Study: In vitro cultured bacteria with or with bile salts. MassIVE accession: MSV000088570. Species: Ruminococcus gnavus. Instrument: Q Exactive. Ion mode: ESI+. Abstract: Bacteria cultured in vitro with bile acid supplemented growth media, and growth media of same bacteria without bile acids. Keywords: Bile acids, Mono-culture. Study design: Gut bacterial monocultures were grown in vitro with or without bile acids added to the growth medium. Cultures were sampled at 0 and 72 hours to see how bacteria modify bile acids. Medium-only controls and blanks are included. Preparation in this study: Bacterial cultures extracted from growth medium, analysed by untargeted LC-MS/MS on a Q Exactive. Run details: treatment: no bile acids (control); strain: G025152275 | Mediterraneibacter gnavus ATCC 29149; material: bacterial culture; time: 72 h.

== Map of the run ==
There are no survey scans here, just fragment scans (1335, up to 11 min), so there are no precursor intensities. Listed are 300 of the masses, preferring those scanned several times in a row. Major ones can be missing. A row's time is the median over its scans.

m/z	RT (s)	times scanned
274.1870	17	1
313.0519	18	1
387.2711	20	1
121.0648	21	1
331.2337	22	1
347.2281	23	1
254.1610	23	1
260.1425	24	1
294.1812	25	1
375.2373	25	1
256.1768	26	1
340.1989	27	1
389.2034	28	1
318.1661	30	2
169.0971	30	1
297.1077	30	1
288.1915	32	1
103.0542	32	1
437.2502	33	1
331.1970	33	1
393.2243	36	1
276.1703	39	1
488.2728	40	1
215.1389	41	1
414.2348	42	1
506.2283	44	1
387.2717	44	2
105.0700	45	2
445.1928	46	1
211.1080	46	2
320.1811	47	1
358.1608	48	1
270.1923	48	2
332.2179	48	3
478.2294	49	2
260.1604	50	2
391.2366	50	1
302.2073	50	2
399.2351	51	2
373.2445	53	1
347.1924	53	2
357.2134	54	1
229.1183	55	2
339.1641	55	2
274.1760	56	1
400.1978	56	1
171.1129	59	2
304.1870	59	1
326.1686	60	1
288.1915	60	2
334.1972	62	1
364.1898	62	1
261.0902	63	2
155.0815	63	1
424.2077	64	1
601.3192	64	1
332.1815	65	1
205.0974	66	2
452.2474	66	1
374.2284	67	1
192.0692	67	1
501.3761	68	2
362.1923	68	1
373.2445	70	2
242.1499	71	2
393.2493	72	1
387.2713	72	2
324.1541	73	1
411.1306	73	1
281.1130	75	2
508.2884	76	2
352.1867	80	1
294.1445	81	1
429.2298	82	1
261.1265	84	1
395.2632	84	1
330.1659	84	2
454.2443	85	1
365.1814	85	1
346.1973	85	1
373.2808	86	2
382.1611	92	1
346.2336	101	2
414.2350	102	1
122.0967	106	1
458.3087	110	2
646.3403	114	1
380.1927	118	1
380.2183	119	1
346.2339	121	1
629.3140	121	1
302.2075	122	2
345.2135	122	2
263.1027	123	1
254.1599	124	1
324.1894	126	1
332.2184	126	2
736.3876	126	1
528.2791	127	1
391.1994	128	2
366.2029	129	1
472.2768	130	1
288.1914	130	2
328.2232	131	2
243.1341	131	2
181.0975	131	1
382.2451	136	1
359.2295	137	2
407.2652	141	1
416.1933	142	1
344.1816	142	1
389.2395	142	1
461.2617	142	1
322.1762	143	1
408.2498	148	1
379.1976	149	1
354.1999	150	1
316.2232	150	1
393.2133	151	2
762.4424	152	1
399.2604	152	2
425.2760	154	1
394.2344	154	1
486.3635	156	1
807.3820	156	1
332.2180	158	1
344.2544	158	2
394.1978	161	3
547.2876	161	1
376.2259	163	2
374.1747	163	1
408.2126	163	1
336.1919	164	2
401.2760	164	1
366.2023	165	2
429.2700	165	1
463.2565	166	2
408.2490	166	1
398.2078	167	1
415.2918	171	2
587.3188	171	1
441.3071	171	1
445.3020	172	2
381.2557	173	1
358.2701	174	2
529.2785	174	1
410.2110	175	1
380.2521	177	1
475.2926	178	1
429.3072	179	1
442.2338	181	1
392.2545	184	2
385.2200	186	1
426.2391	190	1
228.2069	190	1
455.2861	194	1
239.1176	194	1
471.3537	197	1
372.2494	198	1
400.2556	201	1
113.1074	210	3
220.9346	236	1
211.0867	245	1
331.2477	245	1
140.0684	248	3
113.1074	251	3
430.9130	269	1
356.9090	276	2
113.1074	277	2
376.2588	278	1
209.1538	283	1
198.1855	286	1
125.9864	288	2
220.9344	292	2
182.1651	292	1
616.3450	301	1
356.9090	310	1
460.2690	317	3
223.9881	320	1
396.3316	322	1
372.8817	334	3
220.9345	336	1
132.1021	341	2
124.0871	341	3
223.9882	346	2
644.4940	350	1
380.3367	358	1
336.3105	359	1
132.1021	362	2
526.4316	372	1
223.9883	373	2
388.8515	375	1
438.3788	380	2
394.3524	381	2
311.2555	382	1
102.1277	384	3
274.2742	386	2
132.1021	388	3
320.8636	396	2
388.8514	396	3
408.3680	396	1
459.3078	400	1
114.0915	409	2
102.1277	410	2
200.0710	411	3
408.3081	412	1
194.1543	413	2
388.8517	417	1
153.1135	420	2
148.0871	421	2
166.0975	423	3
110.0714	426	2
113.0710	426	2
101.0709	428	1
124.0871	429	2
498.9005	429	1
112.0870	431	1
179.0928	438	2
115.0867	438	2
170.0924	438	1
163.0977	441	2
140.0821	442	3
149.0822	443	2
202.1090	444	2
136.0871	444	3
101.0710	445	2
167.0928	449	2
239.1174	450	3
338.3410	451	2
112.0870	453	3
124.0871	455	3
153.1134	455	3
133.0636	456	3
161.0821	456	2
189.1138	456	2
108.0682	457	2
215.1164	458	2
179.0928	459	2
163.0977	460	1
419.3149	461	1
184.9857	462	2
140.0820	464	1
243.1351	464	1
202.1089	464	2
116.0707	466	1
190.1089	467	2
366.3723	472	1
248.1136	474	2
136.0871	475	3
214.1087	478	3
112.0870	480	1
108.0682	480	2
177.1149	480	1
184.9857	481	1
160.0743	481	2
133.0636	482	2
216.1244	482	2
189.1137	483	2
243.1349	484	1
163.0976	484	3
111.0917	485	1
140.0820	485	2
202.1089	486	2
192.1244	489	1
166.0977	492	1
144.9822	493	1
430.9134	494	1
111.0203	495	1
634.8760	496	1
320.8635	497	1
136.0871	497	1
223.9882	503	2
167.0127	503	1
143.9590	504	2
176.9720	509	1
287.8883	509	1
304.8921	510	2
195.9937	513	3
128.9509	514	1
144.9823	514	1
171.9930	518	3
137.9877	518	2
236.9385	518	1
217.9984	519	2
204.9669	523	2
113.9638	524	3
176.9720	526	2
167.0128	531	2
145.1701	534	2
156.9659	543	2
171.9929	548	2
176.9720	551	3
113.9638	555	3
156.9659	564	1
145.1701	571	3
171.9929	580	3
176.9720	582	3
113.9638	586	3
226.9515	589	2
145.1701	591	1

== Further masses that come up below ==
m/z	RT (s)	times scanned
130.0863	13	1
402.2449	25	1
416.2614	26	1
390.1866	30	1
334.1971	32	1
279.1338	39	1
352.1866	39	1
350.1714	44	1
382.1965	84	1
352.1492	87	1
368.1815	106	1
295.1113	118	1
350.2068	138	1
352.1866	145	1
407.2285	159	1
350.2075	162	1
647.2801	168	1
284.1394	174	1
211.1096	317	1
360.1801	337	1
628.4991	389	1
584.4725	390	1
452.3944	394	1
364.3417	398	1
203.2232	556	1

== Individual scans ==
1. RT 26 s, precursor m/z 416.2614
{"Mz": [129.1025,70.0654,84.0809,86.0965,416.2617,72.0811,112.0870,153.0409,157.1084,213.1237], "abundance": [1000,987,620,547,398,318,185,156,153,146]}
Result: Tentatively Ile-Gln-Arg, CCC(C)C(N)C(=O)NC(CCC(N)=O)C(=O)NC(CCCN=C(N)N)C(=O)O or a related isomer (C17H33N7O5, [M+H]+). Estimated probability 0.51. Class: Polypeptides.
Assigned peaks: m/z 70.0654 C4H8N+ | m/z 72.0811 C4H10N+ | m/z 84.0809 C5H10N+ | m/z 86.0965 C5H12N+ | m/z 112.0870 C5H10N3+ | m/z 153.0409 C5H5N4O2+ | m/z 157.1084 C6H13N4O+ | m/z 213.1237 C10H17N2O3+ | m/z 416.2617 C17H34N7O5+ (precursor)

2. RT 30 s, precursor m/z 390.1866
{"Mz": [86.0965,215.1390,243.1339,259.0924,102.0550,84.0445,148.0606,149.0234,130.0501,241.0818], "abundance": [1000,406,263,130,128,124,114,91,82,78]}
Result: Tentatively Leu-Glu-Glu, CC(C)CC(N)C(=O)NC(CCC(=O)O)C(=O)NC(CCC(=O)O)C(=O)O or a related isomer (C16H27N3O8, [M+H]+). Estimated probability 0.52.
Candidates for C16H27N3O8 [M+H]+, with the chance of each: Leu-Glu-Glu, CC(C)CC(N)C(=O)NC(CCC(=O)O)C(=O)NC(CCC(=O)O)C(=O)O 0.40 | Ile-Glu-Glu, CCC(C)C(N)C(=O)NC(CCC(=O)O)C(=O)NC(CCC(=O)O)C(=O)O 0.06 | none of these 0.54
Assigned peaks: m/z 84.0445 C4H6NO+ | m/z 86.0965 C5H12N+ | m/z 102.0550 C4H8NO2+ | m/z 130.0501 C5H8NO3+ | m/z 148.0606 C5H10NO4+ | m/z 149.0234 C8H5O3+ | m/z 215.1390 C10H19N2O3+ | m/z 241.0818 C10H13N2O5+ | m/z 243.1339 C11H19N2O4+ | m/z 259.0924 C10H15N2O6+

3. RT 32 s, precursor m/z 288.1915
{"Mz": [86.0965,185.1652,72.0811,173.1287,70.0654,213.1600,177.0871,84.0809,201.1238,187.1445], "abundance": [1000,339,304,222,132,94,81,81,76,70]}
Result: Tentatively Ile-Val-Gly, CCC(C)C(N)C(=O)NC(C(=O)NCC(=O)O)C(C)C or a related isomer (C13H25N3O4, [M+H]+). Estimated probability 0.50.
Candidates for C13H25N3O4 [M+H]+, with the chance of each: Ile-Val-Gly, CCC(C)C(N)C(=O)NC(C(=O)NCC(=O)O)C(C)C 0.43 | Val-Ile-Gly, CCC(C)C(NC(=O)C(N)C(C)C)C(=O)NCC(=O)O 0.04 | none of these 0.53
Assigned peaks: m/z 70.0654 C4H8N+ | m/z 72.0811 C4H10N+ | m/z 84.0809 C5H10N+ | m/z 86.0965 C5H12N+ | m/z 173.1287 C8H17N2O2+ | m/z 177.0871 C6H13N2O4+ | m/z 185.1652 C10H21N2O+ | m/z 187.1445 C9H19N2O2+ | m/z 201.1238 C9H17N2O3+ | m/z 213.1600 C11H21N2O2+

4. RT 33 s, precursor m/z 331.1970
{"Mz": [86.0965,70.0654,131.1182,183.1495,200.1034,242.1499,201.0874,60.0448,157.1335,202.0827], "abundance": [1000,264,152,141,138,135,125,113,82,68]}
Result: Tentatively Leu-Gln-Ala, CC(C)CC(N)C(=O)NC(CCC(N)=O)C(=O)NC(C)C(=O)O or a related isomer (C14H26N4O5, [M+H]+). Estimated probability 0.51.
Assigned peaks: m/z 60.0448 C2H6NO+ | m/z 70.0654 C4H8N+ | m/z 86.0965 C5H12N+ | m/z 131.1182 C6H15N2O+ | m/z 157.1335 C8H17N2O+ | m/z 183.1495 C10H19N2O+ | m/z 200.1034 C8H14N3O3+ | m/z 201.0874 C8H13N2O4+ | m/z 202.0827 C7H12N3O4+ | m/z 242.1499 C11H20N3O3+

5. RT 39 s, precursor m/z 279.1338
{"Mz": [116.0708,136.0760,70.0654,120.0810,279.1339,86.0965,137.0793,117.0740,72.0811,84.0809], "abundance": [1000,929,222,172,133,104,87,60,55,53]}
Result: Level 2: tyrosyl-proline | C14H18N2O4 | [M+H]+ | NC(Cc1ccc(O)cc1)C(=O)N1CCCC1C(=O)O.
Assigned peaks: m/z 70.0654 C4H8N+ pyrrolinium (proline/pyrrolidine immonium) | m/z 72.0811 C4H10N+ | m/z 84.0809 C5H10N+ | m/z 86.0965 C5H12N+ | m/z 116.0708 C5H10NO2+ from *N1CCCC1C(=O)O | m/z 120.0810 C8H10N+ phenylalanine immonium | m/z 136.0760 C8H10NO+ tyrosine immonium | m/z 279.1339 C14H19N2O4+ (precursor)

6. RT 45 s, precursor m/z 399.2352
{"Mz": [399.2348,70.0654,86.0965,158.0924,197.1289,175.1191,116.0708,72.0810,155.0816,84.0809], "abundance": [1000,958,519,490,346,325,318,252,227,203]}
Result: C17H30N6O5, [M+H]+: Pyroglutamylisoleucylarginine or an isomer (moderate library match). CCC(C)C(NC(=O)C1CCC(=O)N1)C(=O)NC(CCCN=C(N)N)C(=O)O.
Assigned peaks: m/z 70.0654 C4H8N+ | m/z 72.0810 C4H10N+ | m/z 84.0809 C5H10N+ | m/z 86.0965 C5H12N+ | m/z 116.0708 C5H10NO2+ | m/z 158.0924 C6H12N3O2+ | m/z 175.1191 C6H15N4O2+ | m/z 197.1289 C10H17N2O2+ | m/z 399.2348 C17H31N6O5+ (precursor)

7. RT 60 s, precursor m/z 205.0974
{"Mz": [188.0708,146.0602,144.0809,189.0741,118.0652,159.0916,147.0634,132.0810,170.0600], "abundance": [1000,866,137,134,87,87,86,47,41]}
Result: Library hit: Tryptophan; C11H12N2O2; [M+H]+; NC(Cc1c[nH]c2ccccc12)C(=O)O. The spectrum does not separate it from O=C(O)CNCc1c[nH]c2ccccc12.
Assigned peaks: m/z 118.0652 C8H8N+ | m/z 132.0810 C9H10N+ | m/z 144.0809 C10H10N+ | m/z 146.0602 C9H8NO+ | m/z 159.0916 C10H11N2+ | m/z 170.0600 C11H8NO+ | m/z 188.0708 C11H10NO2+

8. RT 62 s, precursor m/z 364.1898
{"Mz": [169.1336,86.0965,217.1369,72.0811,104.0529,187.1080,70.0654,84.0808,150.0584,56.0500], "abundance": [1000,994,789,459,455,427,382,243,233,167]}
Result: Tentatively Leu-Thr-Met, CSCCC(NC(=O)C(NC(=O)C(N)CC(C)C)C(C)O)C(=O)O or a related isomer (C15H29N3O5S, [M+H]+). Estimated probability 0.51.
Assigned peaks: m/z 56.0500 C3H6N+ | m/z 70.0654 C4H8N+ | m/z 72.0811 C4H10N+ | m/z 84.0808 C5H10N+ | m/z 86.0965 C5H12N+ | m/z 104.0529 C4H10NS+ | m/z 150.0584 C5H12NO2S+ | m/z 169.1336 C9H17N2O+ | m/z 187.1080 C8H15N2O3+ | m/z 217.1369 C10H21N2OS+

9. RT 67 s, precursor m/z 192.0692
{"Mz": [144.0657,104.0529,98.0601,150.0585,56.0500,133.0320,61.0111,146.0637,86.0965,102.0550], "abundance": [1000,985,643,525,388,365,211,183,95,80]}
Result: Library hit: N-acetyl-dl-methionine; C7H13NO3S; [M+H]+; C(CSC)C(NC(C)=O)C(=O)O. Ambiguous: CCCC(=O)NC(CS)C(=O)O fits too.
Assigned peaks: m/z 56.0500 C3H6N+ | m/z 61.0111 C2H5S+ | m/z 98.0601 C5H8NO+ | m/z 102.0550 C4H8NO2+ | m/z 104.0529 C4H10NS+ | m/z 133.0320 C5H9O2S+ | m/z 144.0657 C6H10NO3+ | m/z 146.0637 C6H12NOS+ | m/z 150.0585 C5H12NO2S+

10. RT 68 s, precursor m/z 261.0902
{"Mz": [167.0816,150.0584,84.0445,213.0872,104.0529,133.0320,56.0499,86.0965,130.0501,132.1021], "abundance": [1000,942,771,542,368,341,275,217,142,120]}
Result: PyroGlu-Met, C10H16N2O4S, [M+H]+, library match (level 2). SMILES CSCCC(NC(=O)C1CCC(=O)N1)C(=O)O.
Assigned peaks: m/z 84.0445 C4H6NO+ from *C1CCC(=O)N1 | m/z 86.0965 C5H12N+ | m/z 104.0529 C4H10NS+ | m/z 130.0501 C5H8NO3+ | m/z 132.1021 C6H14NO2+ | m/z 133.0320 C5H9O2S+ from *C(CCSC)C(=O)O | m/z 150.0584 C5H12NO2S+ from *NC(CCSC)C(=O)O | m/z 167.0816 C8H11N2O2+ | m/z 213.0872 C9H13N2O4+

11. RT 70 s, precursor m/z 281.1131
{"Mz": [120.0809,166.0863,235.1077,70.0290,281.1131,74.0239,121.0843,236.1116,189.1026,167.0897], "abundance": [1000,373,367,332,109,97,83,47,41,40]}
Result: Tentatively beta-aspartyl-phenylalanine, NC(CC(=O)NC(Cc1ccccc1)C(=O)O)C(=O)O (C13H16N2O5, [M+H]+). Estimated probability 0.62.
Candidates for C13H16N2O5 [M+H]+, with the chance of each: beta-aspartyl-phenylalanine, NC(CC(=O)NC(Cc1ccccc1)C(=O)O)C(=O)O 0.62 | Asp-Phe, NC(CC(=O)O)C(=O)NC(Cc1ccccc1)C(=O)O 0.05 | none of these 0.33
Assigned peaks: m/z 70.0290 C3H4NO+ | m/z 74.0239 C2H4NO2+ | m/z 120.0809 C8H10N+ | m/z 166.0863 C9H12NO2+ | m/z 189.1026 C11H13N2O+ | m/z 235.1077 C12H15N2O3+ | m/z 281.1131 C13H17N2O5+ (precursor)

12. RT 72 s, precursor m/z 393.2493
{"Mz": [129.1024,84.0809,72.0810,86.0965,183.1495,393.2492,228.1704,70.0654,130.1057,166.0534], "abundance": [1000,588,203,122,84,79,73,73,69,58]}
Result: Tentatively Val-Lys-Phe, CC(C)C(N)C(=O)NC(CCCCN)C(=O)NC(Cc1ccccc1)C(=O)O or a related isomer (C20H32N4O4, [M+H]+). Estimated probability 0.53.
Candidates for C20H32N4O4 [M+H]+, with the chance of each: Val-Lys-Phe, CC(C)C(N)C(=O)NC(CCCCN)C(=O)NC(Cc1ccccc1)C(=O)O 0.43 | none of these 0.57
Assigned peaks: m/z 70.0654 C4H8N+ | m/z 72.0810 C4H10N+ | m/z 84.0809 C5H10N+ | m/z 86.0965 C5H12N+ | m/z 183.1495 C10H19N2O+ | m/z 228.1704 C11H22N3O2+ | m/z 393.2492 C20H33N4O4+ (precursor)

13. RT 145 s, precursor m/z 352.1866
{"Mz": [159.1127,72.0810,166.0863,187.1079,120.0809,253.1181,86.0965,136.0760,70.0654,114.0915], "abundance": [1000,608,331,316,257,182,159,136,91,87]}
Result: Tentatively Val-Ser-Phe, CC(C)C(N)C(=O)NC(CO)C(=O)NC(Cc1ccccc1)C(=O)O or a related isomer (C17H25N3O5, [M+H]+). Estimated probability 0.70.
Assigned peaks: m/z 70.0654 C4H8N+ | m/z 72.0810 C4H10N+ | m/z 86.0965 C5H12N+ | m/z 114.0915 C6H12NO+ | m/z 120.0809 C8H10N+ | m/z 136.0760 C8H10NO+ | m/z 159.1127 C7H15N2O2+ | m/z 166.0863 C9H12NO2+ | m/z 187.1079 C8H15N2O3+ | m/z 253.1181 C12H17N2O4+

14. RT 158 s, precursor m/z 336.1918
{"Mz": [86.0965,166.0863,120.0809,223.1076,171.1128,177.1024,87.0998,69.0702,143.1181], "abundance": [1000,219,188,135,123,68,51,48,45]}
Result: Tentatively Ile-Gly-Phe, CCC(C)C(N)C(=O)NCC(=O)NC(Cc1ccccc1)C(=O)O or a related isomer (C17H25N3O4, [M+H]+). Estimated probability 0.61.
Assigned peaks: m/z 69.0702 C5H9+ | m/z 86.0965 C5H12N+ | m/z 120.0809 C8H10N+ | m/z 143.1181 C7H15N2O+ | m/z 166.0863 C9H12NO2+ | m/z 171.1128 C8H15N2O2+ | m/z 177.1024 C10H13N2O+ | m/z 223.1076 C11H15N2O3+

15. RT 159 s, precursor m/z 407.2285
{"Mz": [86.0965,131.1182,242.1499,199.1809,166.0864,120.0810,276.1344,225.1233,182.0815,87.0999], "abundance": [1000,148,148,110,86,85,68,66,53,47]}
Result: Tentatively Leu-Gln-Phe, CC(C)CC(N)C(=O)NC(CCC(N)=O)C(=O)NC(Cc1ccccc1)C(=O)O or a related isomer (C20H30N4O5, [M+H]+). Estimated probability 0.52.
Assigned peaks: m/z 86.0965 C5H12N+ | m/z 120.0810 C8H10N+ | m/z 131.1182 C6H15N2O+ | m/z 166.0864 C9H12NO2+ | m/z 182.0815 C9H12NO3+ | m/z 199.1809 C11H23N2O+ | m/z 225.1233 C11H17N2O3+ | m/z 242.1499 C11H20N3O3+ | m/z 276.1344 C14H18N3O3+

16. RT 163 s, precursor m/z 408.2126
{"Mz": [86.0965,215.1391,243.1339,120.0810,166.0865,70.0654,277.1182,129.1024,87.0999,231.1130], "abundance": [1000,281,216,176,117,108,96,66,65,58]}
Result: Tentatively Ile-Glu-Phe, CCC(C)C(N)C(=O)NC(CCC(=O)O)C(=O)NC(Cc1ccccc1)C(=O)O or a related isomer (C20H29N3O6, [M+H]+). Estimated probability 0.52.
Candidates for C20H29N3O6 [M+H]+, with the chance of each: Ile-Glu-Phe, CCC(C)C(N)C(=O)NC(CCC(=O)O)C(=O)NC(Cc1ccccc1)C(=O)O 0.34 | Leu-Glu-Phe, CC(C)CC(N)C(=O)NC(CCC(=O)O)C(=O)NC(Cc1ccccc1)C(=O)O 0.09 | Glu-Ile-Phe, CCC(C)C(NC(=O)C(N)CCC(=O)O)C(=O)NC(Cc1ccccc1)C(=O)O 0.04 | none of these 0.53
Assigned peaks: m/z 70.0654 C4H8N+ | m/z 86.0965 C5H12N+ | m/z 120.0810 C8H10N+ | m/z 166.0865 C9H12NO2+ | m/z 215.1391 C10H19N2O3+ | m/z 231.1130 C13H15N2O2+ | m/z 243.1339 C11H19N2O4+ | m/z 277.1182 C14H17N2O4+

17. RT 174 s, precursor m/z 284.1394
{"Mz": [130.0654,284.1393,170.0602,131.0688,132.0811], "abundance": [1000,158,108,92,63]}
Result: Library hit: cyclo(L-Trp-L-Pro); C16H17N3O2; [M+H]+; c1ccc2c(CC3NC(=O)C4CCCN4C3=O)c[nH]c2c1.
Assigned peaks: m/z 130.0654 C9H8N+ indolylmethyl (quinolinium) | m/z 132.0811 C9H10N+ from *Cc1c[nH]c2ccccc12 | m/z 170.0602 C11H8NO+ | m/z 284.1393 C16H18N3O2+ (precursor)

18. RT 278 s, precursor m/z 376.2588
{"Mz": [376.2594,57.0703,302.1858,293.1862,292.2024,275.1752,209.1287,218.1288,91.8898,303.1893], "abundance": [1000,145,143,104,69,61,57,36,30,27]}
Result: Likely CC(C)(C)C(=O)Nc1cc(NC(=O)C(C)(C)C)cc(NC(=O)C(C)(C)C)c1 (C21H33N3O3, [M+H]+). Estimated probability 0.74.
Candidates for C21H33N3O3 [M+H]+, with the chance of each: CC(C)(C)C(=O)Nc1cc(NC(=O)C(C)(C)C)cc(NC(=O)C(C)(C)C)c1 0.74 | none of these 0.26
Assigned peaks: m/z 57.0703 C4H9+ from *C(C)(C)C | m/z 209.1287 C11H17N2O2+ | m/z 218.1288 C12H16N3O+ | m/z 275.1752 C16H23N2O2+ from *c1cc(NC(=O)C(C)(C)C)cc(NC(=O)C(C)(C)C)c1 | m/z 292.2024 C16H26N3O2+ from *Nc1cc(NC(=O)C(C)(C)C)cc(NC(=O)C(C)(C)C)c1 | m/z 293.1862 C16H25N2O3+ | m/z 302.1858 C17H24N3O2+ | m/z 376.2594 C21H34N3O3+ (precursor)

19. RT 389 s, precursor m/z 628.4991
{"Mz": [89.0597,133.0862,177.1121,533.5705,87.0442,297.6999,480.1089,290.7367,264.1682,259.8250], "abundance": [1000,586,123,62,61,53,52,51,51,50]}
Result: Tentatively CCCCCCCCCCCCCCOCCOCCOCCOCCOCCOCCOCCOCCOCCO or a related isomer (C32H66O10, [M+NH4]+). Estimated probability 0.64.
Assigned peaks: m/z 87.0442 C4H7O2+ | m/z 89.0597 C4H9O2+ | m/z 133.0862 C6H13O3+ | m/z 177.1121 C8H17O4+

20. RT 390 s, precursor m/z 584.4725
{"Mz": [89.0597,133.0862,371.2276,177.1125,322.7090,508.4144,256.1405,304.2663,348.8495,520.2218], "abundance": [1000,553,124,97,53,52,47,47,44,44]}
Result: Tentatively CCCCCCCCCCCCCCOCCOCCOCCOCCOCCOCCOCCOCCO or a related isomer (C30H62O9, [M+NH4]+). Estimated probability 0.59.
Assigned peaks: m/z 89.0597 C4H9O2+ | m/z 133.0862 C6H13O3+ | m/z 177.1125 C8H17O4+ | m/z 256.1405 C9H22NO7+ | m/z 371.2276 C16H35O9+

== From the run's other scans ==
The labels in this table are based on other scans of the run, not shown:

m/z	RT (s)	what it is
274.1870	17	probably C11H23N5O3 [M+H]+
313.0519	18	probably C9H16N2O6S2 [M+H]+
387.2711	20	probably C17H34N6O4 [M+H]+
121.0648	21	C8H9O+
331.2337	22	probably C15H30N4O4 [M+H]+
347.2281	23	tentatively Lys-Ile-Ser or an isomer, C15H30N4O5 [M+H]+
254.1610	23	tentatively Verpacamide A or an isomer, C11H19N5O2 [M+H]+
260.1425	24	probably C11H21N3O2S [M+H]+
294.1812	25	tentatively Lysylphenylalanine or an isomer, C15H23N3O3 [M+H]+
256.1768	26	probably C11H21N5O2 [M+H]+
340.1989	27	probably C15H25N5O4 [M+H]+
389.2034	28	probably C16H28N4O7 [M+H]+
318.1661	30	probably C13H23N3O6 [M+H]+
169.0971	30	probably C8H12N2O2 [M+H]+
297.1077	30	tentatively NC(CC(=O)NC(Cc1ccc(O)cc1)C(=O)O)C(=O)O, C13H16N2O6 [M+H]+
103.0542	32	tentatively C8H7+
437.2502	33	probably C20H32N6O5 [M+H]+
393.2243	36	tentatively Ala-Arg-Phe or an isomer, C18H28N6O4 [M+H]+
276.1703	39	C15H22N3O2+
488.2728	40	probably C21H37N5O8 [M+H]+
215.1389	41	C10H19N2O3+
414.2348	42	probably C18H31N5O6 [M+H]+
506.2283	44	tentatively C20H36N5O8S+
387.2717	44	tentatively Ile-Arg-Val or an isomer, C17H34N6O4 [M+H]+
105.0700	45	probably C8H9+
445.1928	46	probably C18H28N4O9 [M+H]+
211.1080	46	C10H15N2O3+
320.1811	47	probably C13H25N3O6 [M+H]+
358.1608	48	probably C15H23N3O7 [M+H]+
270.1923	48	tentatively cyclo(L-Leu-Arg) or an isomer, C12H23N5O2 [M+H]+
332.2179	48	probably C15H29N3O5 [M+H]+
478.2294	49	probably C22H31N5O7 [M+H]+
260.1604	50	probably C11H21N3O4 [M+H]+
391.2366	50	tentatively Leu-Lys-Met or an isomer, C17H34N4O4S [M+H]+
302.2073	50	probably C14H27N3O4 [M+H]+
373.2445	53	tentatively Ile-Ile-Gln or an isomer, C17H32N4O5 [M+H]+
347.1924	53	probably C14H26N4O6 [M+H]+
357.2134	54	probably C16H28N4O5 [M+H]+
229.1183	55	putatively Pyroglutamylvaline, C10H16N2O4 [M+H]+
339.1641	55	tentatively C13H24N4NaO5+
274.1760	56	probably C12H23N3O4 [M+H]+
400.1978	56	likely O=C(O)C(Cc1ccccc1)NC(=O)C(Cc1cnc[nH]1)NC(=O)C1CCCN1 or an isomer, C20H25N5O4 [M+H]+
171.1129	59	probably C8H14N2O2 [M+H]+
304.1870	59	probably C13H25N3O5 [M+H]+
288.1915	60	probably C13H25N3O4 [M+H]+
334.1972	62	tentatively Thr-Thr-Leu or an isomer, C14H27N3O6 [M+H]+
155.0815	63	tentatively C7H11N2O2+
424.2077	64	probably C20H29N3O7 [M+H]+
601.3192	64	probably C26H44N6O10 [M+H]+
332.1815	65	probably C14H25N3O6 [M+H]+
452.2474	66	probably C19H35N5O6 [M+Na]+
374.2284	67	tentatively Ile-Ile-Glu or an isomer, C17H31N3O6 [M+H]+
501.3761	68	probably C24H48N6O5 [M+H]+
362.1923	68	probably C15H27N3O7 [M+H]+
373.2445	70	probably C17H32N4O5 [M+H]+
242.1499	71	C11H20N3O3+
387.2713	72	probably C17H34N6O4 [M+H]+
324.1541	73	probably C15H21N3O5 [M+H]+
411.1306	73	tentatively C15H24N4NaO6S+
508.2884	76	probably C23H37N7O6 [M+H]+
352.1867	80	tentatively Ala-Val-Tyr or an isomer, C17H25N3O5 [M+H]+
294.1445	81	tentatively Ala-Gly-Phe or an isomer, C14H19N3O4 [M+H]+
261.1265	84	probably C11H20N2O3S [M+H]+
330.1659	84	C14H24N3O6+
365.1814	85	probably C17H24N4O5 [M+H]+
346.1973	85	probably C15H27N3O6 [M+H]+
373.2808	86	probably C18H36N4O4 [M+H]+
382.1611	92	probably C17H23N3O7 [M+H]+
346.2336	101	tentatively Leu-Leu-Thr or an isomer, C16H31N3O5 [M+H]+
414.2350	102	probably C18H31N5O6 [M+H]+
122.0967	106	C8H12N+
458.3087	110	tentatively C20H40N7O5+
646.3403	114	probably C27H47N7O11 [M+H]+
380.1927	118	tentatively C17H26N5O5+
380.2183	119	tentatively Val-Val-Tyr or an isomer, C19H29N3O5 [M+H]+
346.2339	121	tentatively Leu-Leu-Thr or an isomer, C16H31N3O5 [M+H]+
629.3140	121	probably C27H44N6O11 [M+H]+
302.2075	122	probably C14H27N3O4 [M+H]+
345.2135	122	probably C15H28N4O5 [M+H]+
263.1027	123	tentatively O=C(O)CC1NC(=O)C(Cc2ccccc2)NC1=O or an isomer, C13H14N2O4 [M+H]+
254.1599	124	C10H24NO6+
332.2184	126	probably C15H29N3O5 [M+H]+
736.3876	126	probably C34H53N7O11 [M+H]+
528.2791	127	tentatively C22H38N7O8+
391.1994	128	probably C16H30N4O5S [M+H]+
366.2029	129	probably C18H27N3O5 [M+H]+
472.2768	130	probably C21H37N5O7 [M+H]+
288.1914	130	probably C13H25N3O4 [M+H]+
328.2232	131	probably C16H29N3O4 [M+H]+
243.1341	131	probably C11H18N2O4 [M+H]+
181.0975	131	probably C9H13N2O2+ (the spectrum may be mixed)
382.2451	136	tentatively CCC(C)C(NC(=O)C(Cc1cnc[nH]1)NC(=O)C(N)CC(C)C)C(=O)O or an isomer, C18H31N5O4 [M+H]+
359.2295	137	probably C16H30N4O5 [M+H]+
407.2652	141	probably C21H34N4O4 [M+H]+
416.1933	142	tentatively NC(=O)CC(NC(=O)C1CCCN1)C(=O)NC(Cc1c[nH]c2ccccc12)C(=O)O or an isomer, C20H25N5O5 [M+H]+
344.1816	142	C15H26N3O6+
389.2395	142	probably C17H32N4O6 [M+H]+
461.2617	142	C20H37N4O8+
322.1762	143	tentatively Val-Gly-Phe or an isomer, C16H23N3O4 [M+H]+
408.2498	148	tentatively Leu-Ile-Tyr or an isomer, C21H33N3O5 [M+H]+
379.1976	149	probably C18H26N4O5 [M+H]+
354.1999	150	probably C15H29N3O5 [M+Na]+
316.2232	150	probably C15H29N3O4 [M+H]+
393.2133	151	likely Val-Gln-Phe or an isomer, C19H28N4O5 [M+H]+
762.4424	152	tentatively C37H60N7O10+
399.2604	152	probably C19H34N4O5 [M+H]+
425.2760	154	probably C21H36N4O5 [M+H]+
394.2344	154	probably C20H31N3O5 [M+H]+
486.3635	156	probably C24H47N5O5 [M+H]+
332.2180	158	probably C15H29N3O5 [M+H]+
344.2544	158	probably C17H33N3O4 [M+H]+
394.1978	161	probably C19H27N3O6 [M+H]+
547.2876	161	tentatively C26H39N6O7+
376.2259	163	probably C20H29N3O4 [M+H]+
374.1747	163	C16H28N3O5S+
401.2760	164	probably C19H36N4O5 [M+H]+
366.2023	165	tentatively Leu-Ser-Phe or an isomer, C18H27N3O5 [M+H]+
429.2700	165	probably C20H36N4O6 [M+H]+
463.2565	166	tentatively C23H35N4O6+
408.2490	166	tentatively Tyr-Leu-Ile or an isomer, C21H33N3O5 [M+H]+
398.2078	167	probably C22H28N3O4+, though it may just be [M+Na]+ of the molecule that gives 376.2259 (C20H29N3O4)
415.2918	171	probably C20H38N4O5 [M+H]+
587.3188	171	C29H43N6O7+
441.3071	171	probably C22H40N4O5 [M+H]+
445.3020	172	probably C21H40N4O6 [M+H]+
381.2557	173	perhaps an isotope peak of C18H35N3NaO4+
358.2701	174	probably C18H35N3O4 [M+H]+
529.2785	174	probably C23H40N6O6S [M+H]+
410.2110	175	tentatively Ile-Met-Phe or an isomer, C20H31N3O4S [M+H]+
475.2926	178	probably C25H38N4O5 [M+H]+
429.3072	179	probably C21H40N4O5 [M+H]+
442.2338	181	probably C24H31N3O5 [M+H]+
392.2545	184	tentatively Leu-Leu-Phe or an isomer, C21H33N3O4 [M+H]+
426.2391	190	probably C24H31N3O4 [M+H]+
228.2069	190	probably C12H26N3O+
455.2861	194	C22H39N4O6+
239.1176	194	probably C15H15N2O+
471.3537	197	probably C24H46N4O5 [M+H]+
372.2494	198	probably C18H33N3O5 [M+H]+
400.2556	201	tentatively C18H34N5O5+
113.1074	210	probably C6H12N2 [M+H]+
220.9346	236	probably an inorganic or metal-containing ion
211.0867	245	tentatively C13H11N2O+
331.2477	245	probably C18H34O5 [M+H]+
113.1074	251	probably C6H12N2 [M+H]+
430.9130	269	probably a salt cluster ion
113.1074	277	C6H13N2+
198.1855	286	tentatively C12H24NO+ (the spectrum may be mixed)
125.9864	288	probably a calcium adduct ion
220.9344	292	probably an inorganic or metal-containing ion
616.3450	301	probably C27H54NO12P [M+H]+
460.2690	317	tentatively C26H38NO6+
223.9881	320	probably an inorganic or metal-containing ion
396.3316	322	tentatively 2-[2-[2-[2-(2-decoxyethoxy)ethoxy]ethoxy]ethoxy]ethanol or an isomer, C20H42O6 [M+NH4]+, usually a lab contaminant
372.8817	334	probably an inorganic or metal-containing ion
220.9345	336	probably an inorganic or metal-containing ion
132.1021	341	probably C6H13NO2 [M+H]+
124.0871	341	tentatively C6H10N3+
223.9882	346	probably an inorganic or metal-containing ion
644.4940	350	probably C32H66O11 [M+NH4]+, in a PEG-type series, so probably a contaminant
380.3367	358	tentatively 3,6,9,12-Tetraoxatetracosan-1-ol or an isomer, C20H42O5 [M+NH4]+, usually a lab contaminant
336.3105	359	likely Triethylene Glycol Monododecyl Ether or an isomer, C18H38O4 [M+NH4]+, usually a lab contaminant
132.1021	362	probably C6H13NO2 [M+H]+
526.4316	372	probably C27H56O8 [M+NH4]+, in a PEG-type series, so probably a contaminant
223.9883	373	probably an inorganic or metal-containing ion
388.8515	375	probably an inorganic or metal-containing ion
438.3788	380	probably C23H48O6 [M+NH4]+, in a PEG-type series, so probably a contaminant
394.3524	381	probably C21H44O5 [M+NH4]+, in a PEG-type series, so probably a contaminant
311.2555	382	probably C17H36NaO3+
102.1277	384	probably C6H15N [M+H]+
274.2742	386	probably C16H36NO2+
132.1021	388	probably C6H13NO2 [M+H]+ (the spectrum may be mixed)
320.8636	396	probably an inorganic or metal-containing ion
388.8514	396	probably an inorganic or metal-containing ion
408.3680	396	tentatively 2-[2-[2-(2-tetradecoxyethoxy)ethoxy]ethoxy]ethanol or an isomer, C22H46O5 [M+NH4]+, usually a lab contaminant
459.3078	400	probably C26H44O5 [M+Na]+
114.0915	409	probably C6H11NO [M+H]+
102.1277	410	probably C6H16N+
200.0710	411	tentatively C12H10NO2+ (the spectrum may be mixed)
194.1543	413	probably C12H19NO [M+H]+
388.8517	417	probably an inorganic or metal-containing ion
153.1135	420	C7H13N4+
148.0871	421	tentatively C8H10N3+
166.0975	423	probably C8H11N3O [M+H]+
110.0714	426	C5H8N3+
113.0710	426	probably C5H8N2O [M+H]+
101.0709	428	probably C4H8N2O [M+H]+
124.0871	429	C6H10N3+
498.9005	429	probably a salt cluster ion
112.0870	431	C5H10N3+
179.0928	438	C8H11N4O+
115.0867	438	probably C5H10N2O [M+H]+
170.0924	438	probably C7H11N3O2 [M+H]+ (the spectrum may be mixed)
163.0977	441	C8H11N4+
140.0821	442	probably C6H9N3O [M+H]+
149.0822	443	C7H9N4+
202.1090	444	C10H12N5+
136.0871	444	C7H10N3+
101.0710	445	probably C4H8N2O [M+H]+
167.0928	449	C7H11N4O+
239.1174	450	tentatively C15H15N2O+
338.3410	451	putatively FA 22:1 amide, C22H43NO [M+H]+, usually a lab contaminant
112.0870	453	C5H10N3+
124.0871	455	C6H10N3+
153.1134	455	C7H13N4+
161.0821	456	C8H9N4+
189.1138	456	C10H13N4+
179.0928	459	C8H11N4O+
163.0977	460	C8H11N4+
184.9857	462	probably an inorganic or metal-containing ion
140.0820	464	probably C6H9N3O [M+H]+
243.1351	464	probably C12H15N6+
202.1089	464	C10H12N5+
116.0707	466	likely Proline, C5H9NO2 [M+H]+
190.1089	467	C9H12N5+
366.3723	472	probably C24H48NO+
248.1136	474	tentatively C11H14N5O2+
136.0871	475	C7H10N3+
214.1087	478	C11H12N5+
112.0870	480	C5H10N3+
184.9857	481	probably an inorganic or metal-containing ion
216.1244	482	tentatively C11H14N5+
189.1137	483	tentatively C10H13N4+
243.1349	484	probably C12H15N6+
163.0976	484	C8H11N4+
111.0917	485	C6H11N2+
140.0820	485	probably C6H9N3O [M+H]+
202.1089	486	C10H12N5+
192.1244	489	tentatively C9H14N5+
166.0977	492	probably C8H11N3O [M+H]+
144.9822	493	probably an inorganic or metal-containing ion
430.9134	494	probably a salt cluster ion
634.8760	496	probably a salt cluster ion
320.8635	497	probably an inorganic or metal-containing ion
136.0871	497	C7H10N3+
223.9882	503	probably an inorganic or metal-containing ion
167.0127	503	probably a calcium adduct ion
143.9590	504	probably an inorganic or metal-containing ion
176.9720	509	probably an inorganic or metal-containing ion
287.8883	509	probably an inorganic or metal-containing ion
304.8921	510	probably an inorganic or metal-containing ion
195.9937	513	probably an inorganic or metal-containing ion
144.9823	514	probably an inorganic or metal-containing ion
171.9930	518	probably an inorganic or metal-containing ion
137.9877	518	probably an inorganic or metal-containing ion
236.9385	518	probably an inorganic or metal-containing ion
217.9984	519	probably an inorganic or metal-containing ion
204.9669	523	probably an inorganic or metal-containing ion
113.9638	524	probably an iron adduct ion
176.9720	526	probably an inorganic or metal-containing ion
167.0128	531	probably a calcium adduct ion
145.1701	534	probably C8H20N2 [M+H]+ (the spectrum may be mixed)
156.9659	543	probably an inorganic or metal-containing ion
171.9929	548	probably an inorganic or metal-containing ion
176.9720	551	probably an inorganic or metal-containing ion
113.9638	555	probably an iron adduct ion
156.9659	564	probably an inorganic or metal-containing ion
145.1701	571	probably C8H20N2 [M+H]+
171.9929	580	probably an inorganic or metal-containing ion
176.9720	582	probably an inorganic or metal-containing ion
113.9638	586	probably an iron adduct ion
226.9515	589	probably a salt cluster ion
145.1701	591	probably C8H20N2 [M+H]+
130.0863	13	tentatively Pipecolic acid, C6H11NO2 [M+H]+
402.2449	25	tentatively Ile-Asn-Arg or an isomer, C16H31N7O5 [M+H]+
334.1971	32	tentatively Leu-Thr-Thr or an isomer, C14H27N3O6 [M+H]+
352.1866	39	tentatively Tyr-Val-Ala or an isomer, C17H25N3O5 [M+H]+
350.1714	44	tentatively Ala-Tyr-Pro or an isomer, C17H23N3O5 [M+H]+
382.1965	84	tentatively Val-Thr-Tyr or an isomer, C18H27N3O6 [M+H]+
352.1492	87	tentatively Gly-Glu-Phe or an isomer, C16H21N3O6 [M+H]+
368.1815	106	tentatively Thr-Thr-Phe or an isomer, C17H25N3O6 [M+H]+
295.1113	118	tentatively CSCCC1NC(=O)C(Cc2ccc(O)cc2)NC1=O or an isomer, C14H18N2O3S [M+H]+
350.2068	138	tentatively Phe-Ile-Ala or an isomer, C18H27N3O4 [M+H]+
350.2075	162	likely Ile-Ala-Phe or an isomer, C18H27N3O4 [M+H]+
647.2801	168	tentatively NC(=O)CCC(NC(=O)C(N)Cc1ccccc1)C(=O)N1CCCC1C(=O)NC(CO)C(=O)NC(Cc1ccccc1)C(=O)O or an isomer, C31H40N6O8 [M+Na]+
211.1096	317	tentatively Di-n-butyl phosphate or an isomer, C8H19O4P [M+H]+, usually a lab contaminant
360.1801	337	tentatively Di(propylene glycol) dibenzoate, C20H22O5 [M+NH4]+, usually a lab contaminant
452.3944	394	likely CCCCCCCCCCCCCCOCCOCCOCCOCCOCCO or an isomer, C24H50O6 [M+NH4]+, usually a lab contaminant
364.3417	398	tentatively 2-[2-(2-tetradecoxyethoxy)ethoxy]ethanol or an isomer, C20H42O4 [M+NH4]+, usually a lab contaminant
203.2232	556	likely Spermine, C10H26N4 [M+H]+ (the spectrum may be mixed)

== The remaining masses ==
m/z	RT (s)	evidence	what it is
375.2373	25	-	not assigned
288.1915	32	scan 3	tentatively Ile-Val-Gly or an isomer, C13H25N3O4 [M+H]+
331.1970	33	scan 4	tentatively Leu-Gln-Ala or an isomer, C14H26N4O5 [M+H]+
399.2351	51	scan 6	tentatively Pyroglutamylisoleucylarginine or an isomer, C17H30N6O5 [M+H]+
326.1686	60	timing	probably [M+Na]+ of the molecule that gives 304.1870 (C13H25N3O5)
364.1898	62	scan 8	tentatively Leu-Thr-Met or an isomer, C15H29N3O5S [M+H]+
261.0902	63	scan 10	putatively PyroGlu-Met, C10H16N2O4S [M+H]+
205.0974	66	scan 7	putatively Tryptophan or an isomer, C11H12N2O2 [M+H]+
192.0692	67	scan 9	putatively N-acetyl-dl-methionine or an isomer, C7H13NO3S [M+H]+
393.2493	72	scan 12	tentatively Val-Lys-Phe or an isomer, C20H32N4O4 [M+H]+
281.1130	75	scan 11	tentatively beta-aspartyl-phenylalanine, C13H16N2O5 [M+H]+
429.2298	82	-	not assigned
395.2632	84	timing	probably [M+Na]+ of the molecule that gives 373.2808 (C18H36N4O4)
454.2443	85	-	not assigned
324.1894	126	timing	probably [M+Na]+ of the molecule that gives 302.2075 (C14H27N3O4)
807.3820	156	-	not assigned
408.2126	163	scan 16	tentatively Ile-Glu-Phe or an isomer, C20H29N3O6 [M+H]+
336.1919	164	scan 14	tentatively Ile-Gly-Phe or an isomer, C17H25N3O4 [M+H]+
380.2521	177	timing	probably [M+Na]+ of the molecule that gives 358.2701 (C18H35N3O4)
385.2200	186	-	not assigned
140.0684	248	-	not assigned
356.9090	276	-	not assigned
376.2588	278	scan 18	likely CC(C)(C)C(=O)Nc1cc(NC(=O)C(C)(C)C)cc(NC(=O)C(C)(C)C)c1, C21H33N3O3 [M+H]+, usually a lab contaminant
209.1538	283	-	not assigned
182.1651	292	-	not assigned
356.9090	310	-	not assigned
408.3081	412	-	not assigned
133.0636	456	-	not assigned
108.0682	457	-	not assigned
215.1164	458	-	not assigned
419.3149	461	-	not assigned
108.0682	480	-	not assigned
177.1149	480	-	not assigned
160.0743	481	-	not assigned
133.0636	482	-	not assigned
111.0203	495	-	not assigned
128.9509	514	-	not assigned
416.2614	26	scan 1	tentatively Ile-Gln-Arg or an isomer, C17H33N7O5 [M+H]+
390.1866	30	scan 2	tentatively Leu-Glu-Glu or an isomer, C16H27N3O8 [M+H]+
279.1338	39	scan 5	putatively tyrosyl-proline, C14H18N2O4 [M+H]+
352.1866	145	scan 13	tentatively Val-Ser-Phe or an isomer, C17H25N3O5 [M+H]+
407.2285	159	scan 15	tentatively Leu-Gln-Phe or an isomer, C20H30N4O5 [M+H]+
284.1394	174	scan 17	putatively cyclo(L-Trp-L-Pro), C16H17N3O2 [M+H]+
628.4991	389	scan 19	tentatively CCCCCCCCCCCCCCOCCOCCOCCOCCOCCOCCOCCOCCOCCO or an isomer, C32H66O10 [M+NH4]+, usually a lab contaminant
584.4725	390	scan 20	tentatively CCCCCCCCCCCCCCOCCOCCOCCOCCOCCOCCOCCOCCO or an isomer, C30H62O9 [M+NH4]+, usually a lab contaminant

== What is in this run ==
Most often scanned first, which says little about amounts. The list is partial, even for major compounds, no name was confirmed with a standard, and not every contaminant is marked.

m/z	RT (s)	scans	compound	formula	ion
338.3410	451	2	putatively FA 22:1 amide, usually a lab contaminant	C22H43NO	[M+H]+
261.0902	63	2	putatively PyroGlu-Met	C10H16N2O4S	[M+H]+
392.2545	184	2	tentatively Leu-Leu-Phe or an isomer	C21H33N3O4	[M+H]+
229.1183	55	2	putatively Pyroglutamylvaline	C10H16N2O4	[M+H]+
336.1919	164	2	tentatively Ile-Gly-Phe or an isomer	C17H25N3O4	[M+H]+
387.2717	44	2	tentatively Ile-Arg-Val or an isomer	C17H34N6O4	[M+H]+
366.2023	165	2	tentatively Leu-Ser-Phe or an isomer	C18H27N3O5	[M+H]+
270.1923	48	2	tentatively cyclo(L-Leu-Arg) or an isomer	C12H23N5O2	[M+H]+
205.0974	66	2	putatively Tryptophan or an isomer	C11H12N2O2	[M+H]+
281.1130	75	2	tentatively beta-aspartyl-phenylalanine	C13H16N2O5	[M+H]+
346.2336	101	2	tentatively Leu-Leu-Thr or an isomer	C16H31N3O5	[M+H]+
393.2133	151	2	likely Val-Gln-Phe or an isomer	C19H28N4O5	[M+H]+
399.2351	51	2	tentatively Pyroglutamylisoleucylarginine or an isomer	C17H30N6O5	[M+H]+
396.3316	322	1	tentatively 2-[2-[2-[2-(2-decoxyethoxy)ethoxy]ethoxy]ethoxy]ethanol or an isomer, usually a lab contaminant	C20H42O6	[M+NH4]+
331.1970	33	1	tentatively Leu-Gln-Ala or an isomer	C14H26N4O5	[M+H]+
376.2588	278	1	likely CC(C)(C)C(=O)Nc1cc(NC(=O)C(C)(C)C)cc(NC(=O)C(C)(C)C)c1, usually a lab contaminant	C21H33N3O3	[M+H]+
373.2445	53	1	tentatively Ile-Ile-Gln or an isomer	C17H32N4O5	[M+H]+
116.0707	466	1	likely Proline	C5H9NO2	[M+H]+
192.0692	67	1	putatively N-acetyl-dl-methionine or an isomer	C7H13NO3S	[M+H]+
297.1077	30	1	tentatively NC(CC(=O)NC(Cc1ccc(O)cc1)C(=O)O)C(=O)O	C13H16N2O6	[M+H]+
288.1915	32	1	tentatively Ile-Val-Gly or an isomer	C13H25N3O4	[M+H]+
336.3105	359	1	likely Triethylene Glycol Monododecyl Ether or an isomer, usually a lab contaminant	C18H38O4	[M+NH4]+
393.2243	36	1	tentatively Ala-Arg-Phe or an isomer	C18H28N6O4	[M+H]+
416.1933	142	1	tentatively NC(=O)CC(NC(=O)C1CCCN1)C(=O)NC(Cc1c[nH]c2ccccc12)C(=O)O or an isomer	C20H25N5O5	[M+H]+
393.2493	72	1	tentatively Val-Lys-Phe or an isomer	C20H32N4O4	[M+H]+
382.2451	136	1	tentatively CCC(C)C(NC(=O)C(Cc1cnc[nH]1)NC(=O)C(N)CC(C)C)C(=O)O or an isomer	C18H31N5O4	[M+H]+
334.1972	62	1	tentatively Thr-Thr-Leu or an isomer	C14H27N3O6	[M+H]+
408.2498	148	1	tentatively Leu-Ile-Tyr or an isomer	C21H33N3O5	[M+H]+
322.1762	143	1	tentatively Val-Gly-Phe or an isomer	C16H23N3O4	[M+H]+
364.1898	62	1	tentatively Leu-Thr-Met or an isomer	C15H29N3O5S	[M+H]+
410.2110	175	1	tentatively Ile-Met-Phe or an isomer	C20H31N3O4S	[M+H]+
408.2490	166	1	tentatively Tyr-Leu-Ile or an isomer	C21H33N3O5	[M+H]+
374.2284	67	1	tentatively Ile-Ile-Glu or an isomer	C17H31N3O6	[M+H]+
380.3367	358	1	tentatively 3,6,9,12-Tetraoxatetracosan-1-ol or an isomer, usually a lab contaminant	C20H42O5	[M+NH4]+
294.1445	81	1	tentatively Ala-Gly-Phe or an isomer	C14H19N3O4	[M+H]+
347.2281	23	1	tentatively Lys-Ile-Ser or an isomer	C15H30N4O5	[M+H]+
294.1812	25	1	tentatively Lysylphenylalanine or an isomer	C15H23N3O3	[M+H]+
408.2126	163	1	tentatively Ile-Glu-Phe or an isomer	C20H29N3O6	[M+H]+
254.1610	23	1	tentatively Verpacamide A or an isomer	C11H19N5O2	[M+H]+
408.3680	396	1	tentatively 2-[2-[2-(2-tetradecoxyethoxy)ethoxy]ethoxy]ethanol or an isomer, usually a lab contaminant	C22H46O5	[M+NH4]+
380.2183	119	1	tentatively Val-Val-Tyr or an isomer	C19H29N3O5	[M+H]+
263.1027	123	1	tentatively O=C(O)CC1NC(=O)C(Cc2ccccc2)NC1=O or an isomer	C13H14N2O4	[M+H]+
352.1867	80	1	tentatively Ala-Val-Tyr or an isomer	C17H25N3O5	[M+H]+
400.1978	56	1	likely O=C(O)C(Cc1ccccc1)NC(=O)C(Cc1cnc[nH]1)NC(=O)C1CCCN1 or an isomer	C20H25N5O4	[M+H]+
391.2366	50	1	tentatively Leu-Lys-Met or an isomer	C17H34N4O4S	[M+H]+
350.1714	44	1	tentatively Ala-Tyr-Pro or an isomer	C17H23N3O5	[M+H]+
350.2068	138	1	tentatively Phe-Ile-Ala or an isomer	C18H27N3O4	[M+H]+
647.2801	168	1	tentatively NC(=O)CCC(NC(=O)C(N)Cc1ccccc1)C(=O)N1CCCC1C(=O)NC(CO)C(=O)NC(Cc1ccccc1)C(=O)O or an isomer	C31H40N6O8	[M+Na]+
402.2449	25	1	tentatively Ile-Asn-Arg or an isomer	C16H31N7O5	[M+H]+
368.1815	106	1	tentatively Thr-Thr-Phe or an isomer	C17H25N3O6	[M+H]+
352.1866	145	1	tentatively Val-Ser-Phe or an isomer	C17H25N3O5	[M+H]+
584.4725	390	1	tentatively CCCCCCCCCCCCCCOCCOCCOCCOCCOCCOCCOCCOCCO or an isomer, usually a lab contaminant	C30H62O9	[M+NH4]+
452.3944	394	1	likely CCCCCCCCCCCCCCOCCOCCOCCOCCOCCO or an isomer, usually a lab contaminant	C24H50O6	[M+NH4]+
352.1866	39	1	tentatively Tyr-Val-Ala or an isomer	C17H25N3O5	[M+H]+
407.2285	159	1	tentatively Leu-Gln-Phe or an isomer	C20H30N4O5	[M+H]+
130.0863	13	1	tentatively Pipecolic acid	C6H11NO2	[M+H]+
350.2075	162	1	likely Ile-Ala-Phe or an isomer	C18H27N3O4	[M+H]+
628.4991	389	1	tentatively CCCCCCCCCCCCCCOCCOCCOCCOCCOCCOCCOCCOCCOCCO or an isomer, usually a lab contaminant	C32H66O10	[M+NH4]+
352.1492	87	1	tentatively Gly-Glu-Phe or an isomer	C16H21N3O6	[M+H]+
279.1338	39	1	putatively tyrosyl-proline	C14H18N2O4	[M+H]+
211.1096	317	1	tentatively Di-n-butyl phosphate or an isomer, usually a lab contaminant	C8H19O4P	[M+H]+
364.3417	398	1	tentatively 2-[2-(2-tetradecoxyethoxy)ethoxy]ethanol or an isomer, usually a lab contaminant	C20H42O4	[M+NH4]+
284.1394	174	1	putatively cyclo(L-Trp-L-Pro)	C16H17N3O2	[M+H]+
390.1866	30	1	tentatively Leu-Glu-Glu or an isomer	C16H27N3O8	[M+H]+
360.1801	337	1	tentatively Di(propylene glycol) dibenzoate, usually a lab contaminant	C20H22O5	[M+NH4]+
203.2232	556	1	likely Spermine (the spectrum may be mixed)	C10H26N4	[M+H]+
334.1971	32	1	tentatively Leu-Thr-Thr or an isomer	C14H27N3O6	[M+H]+
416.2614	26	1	tentatively Ile-Gln-Arg or an isomer	C17H33N7O5	[M+H]+
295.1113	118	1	tentatively CSCCC1NC(=O)C(Cc2ccc(O)cc2)NC1=O or an isomer	C14H18N2O3S	[M+H]+
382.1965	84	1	tentatively Val-Thr-Tyr or an isomer	C18H27N3O6	[M+H]+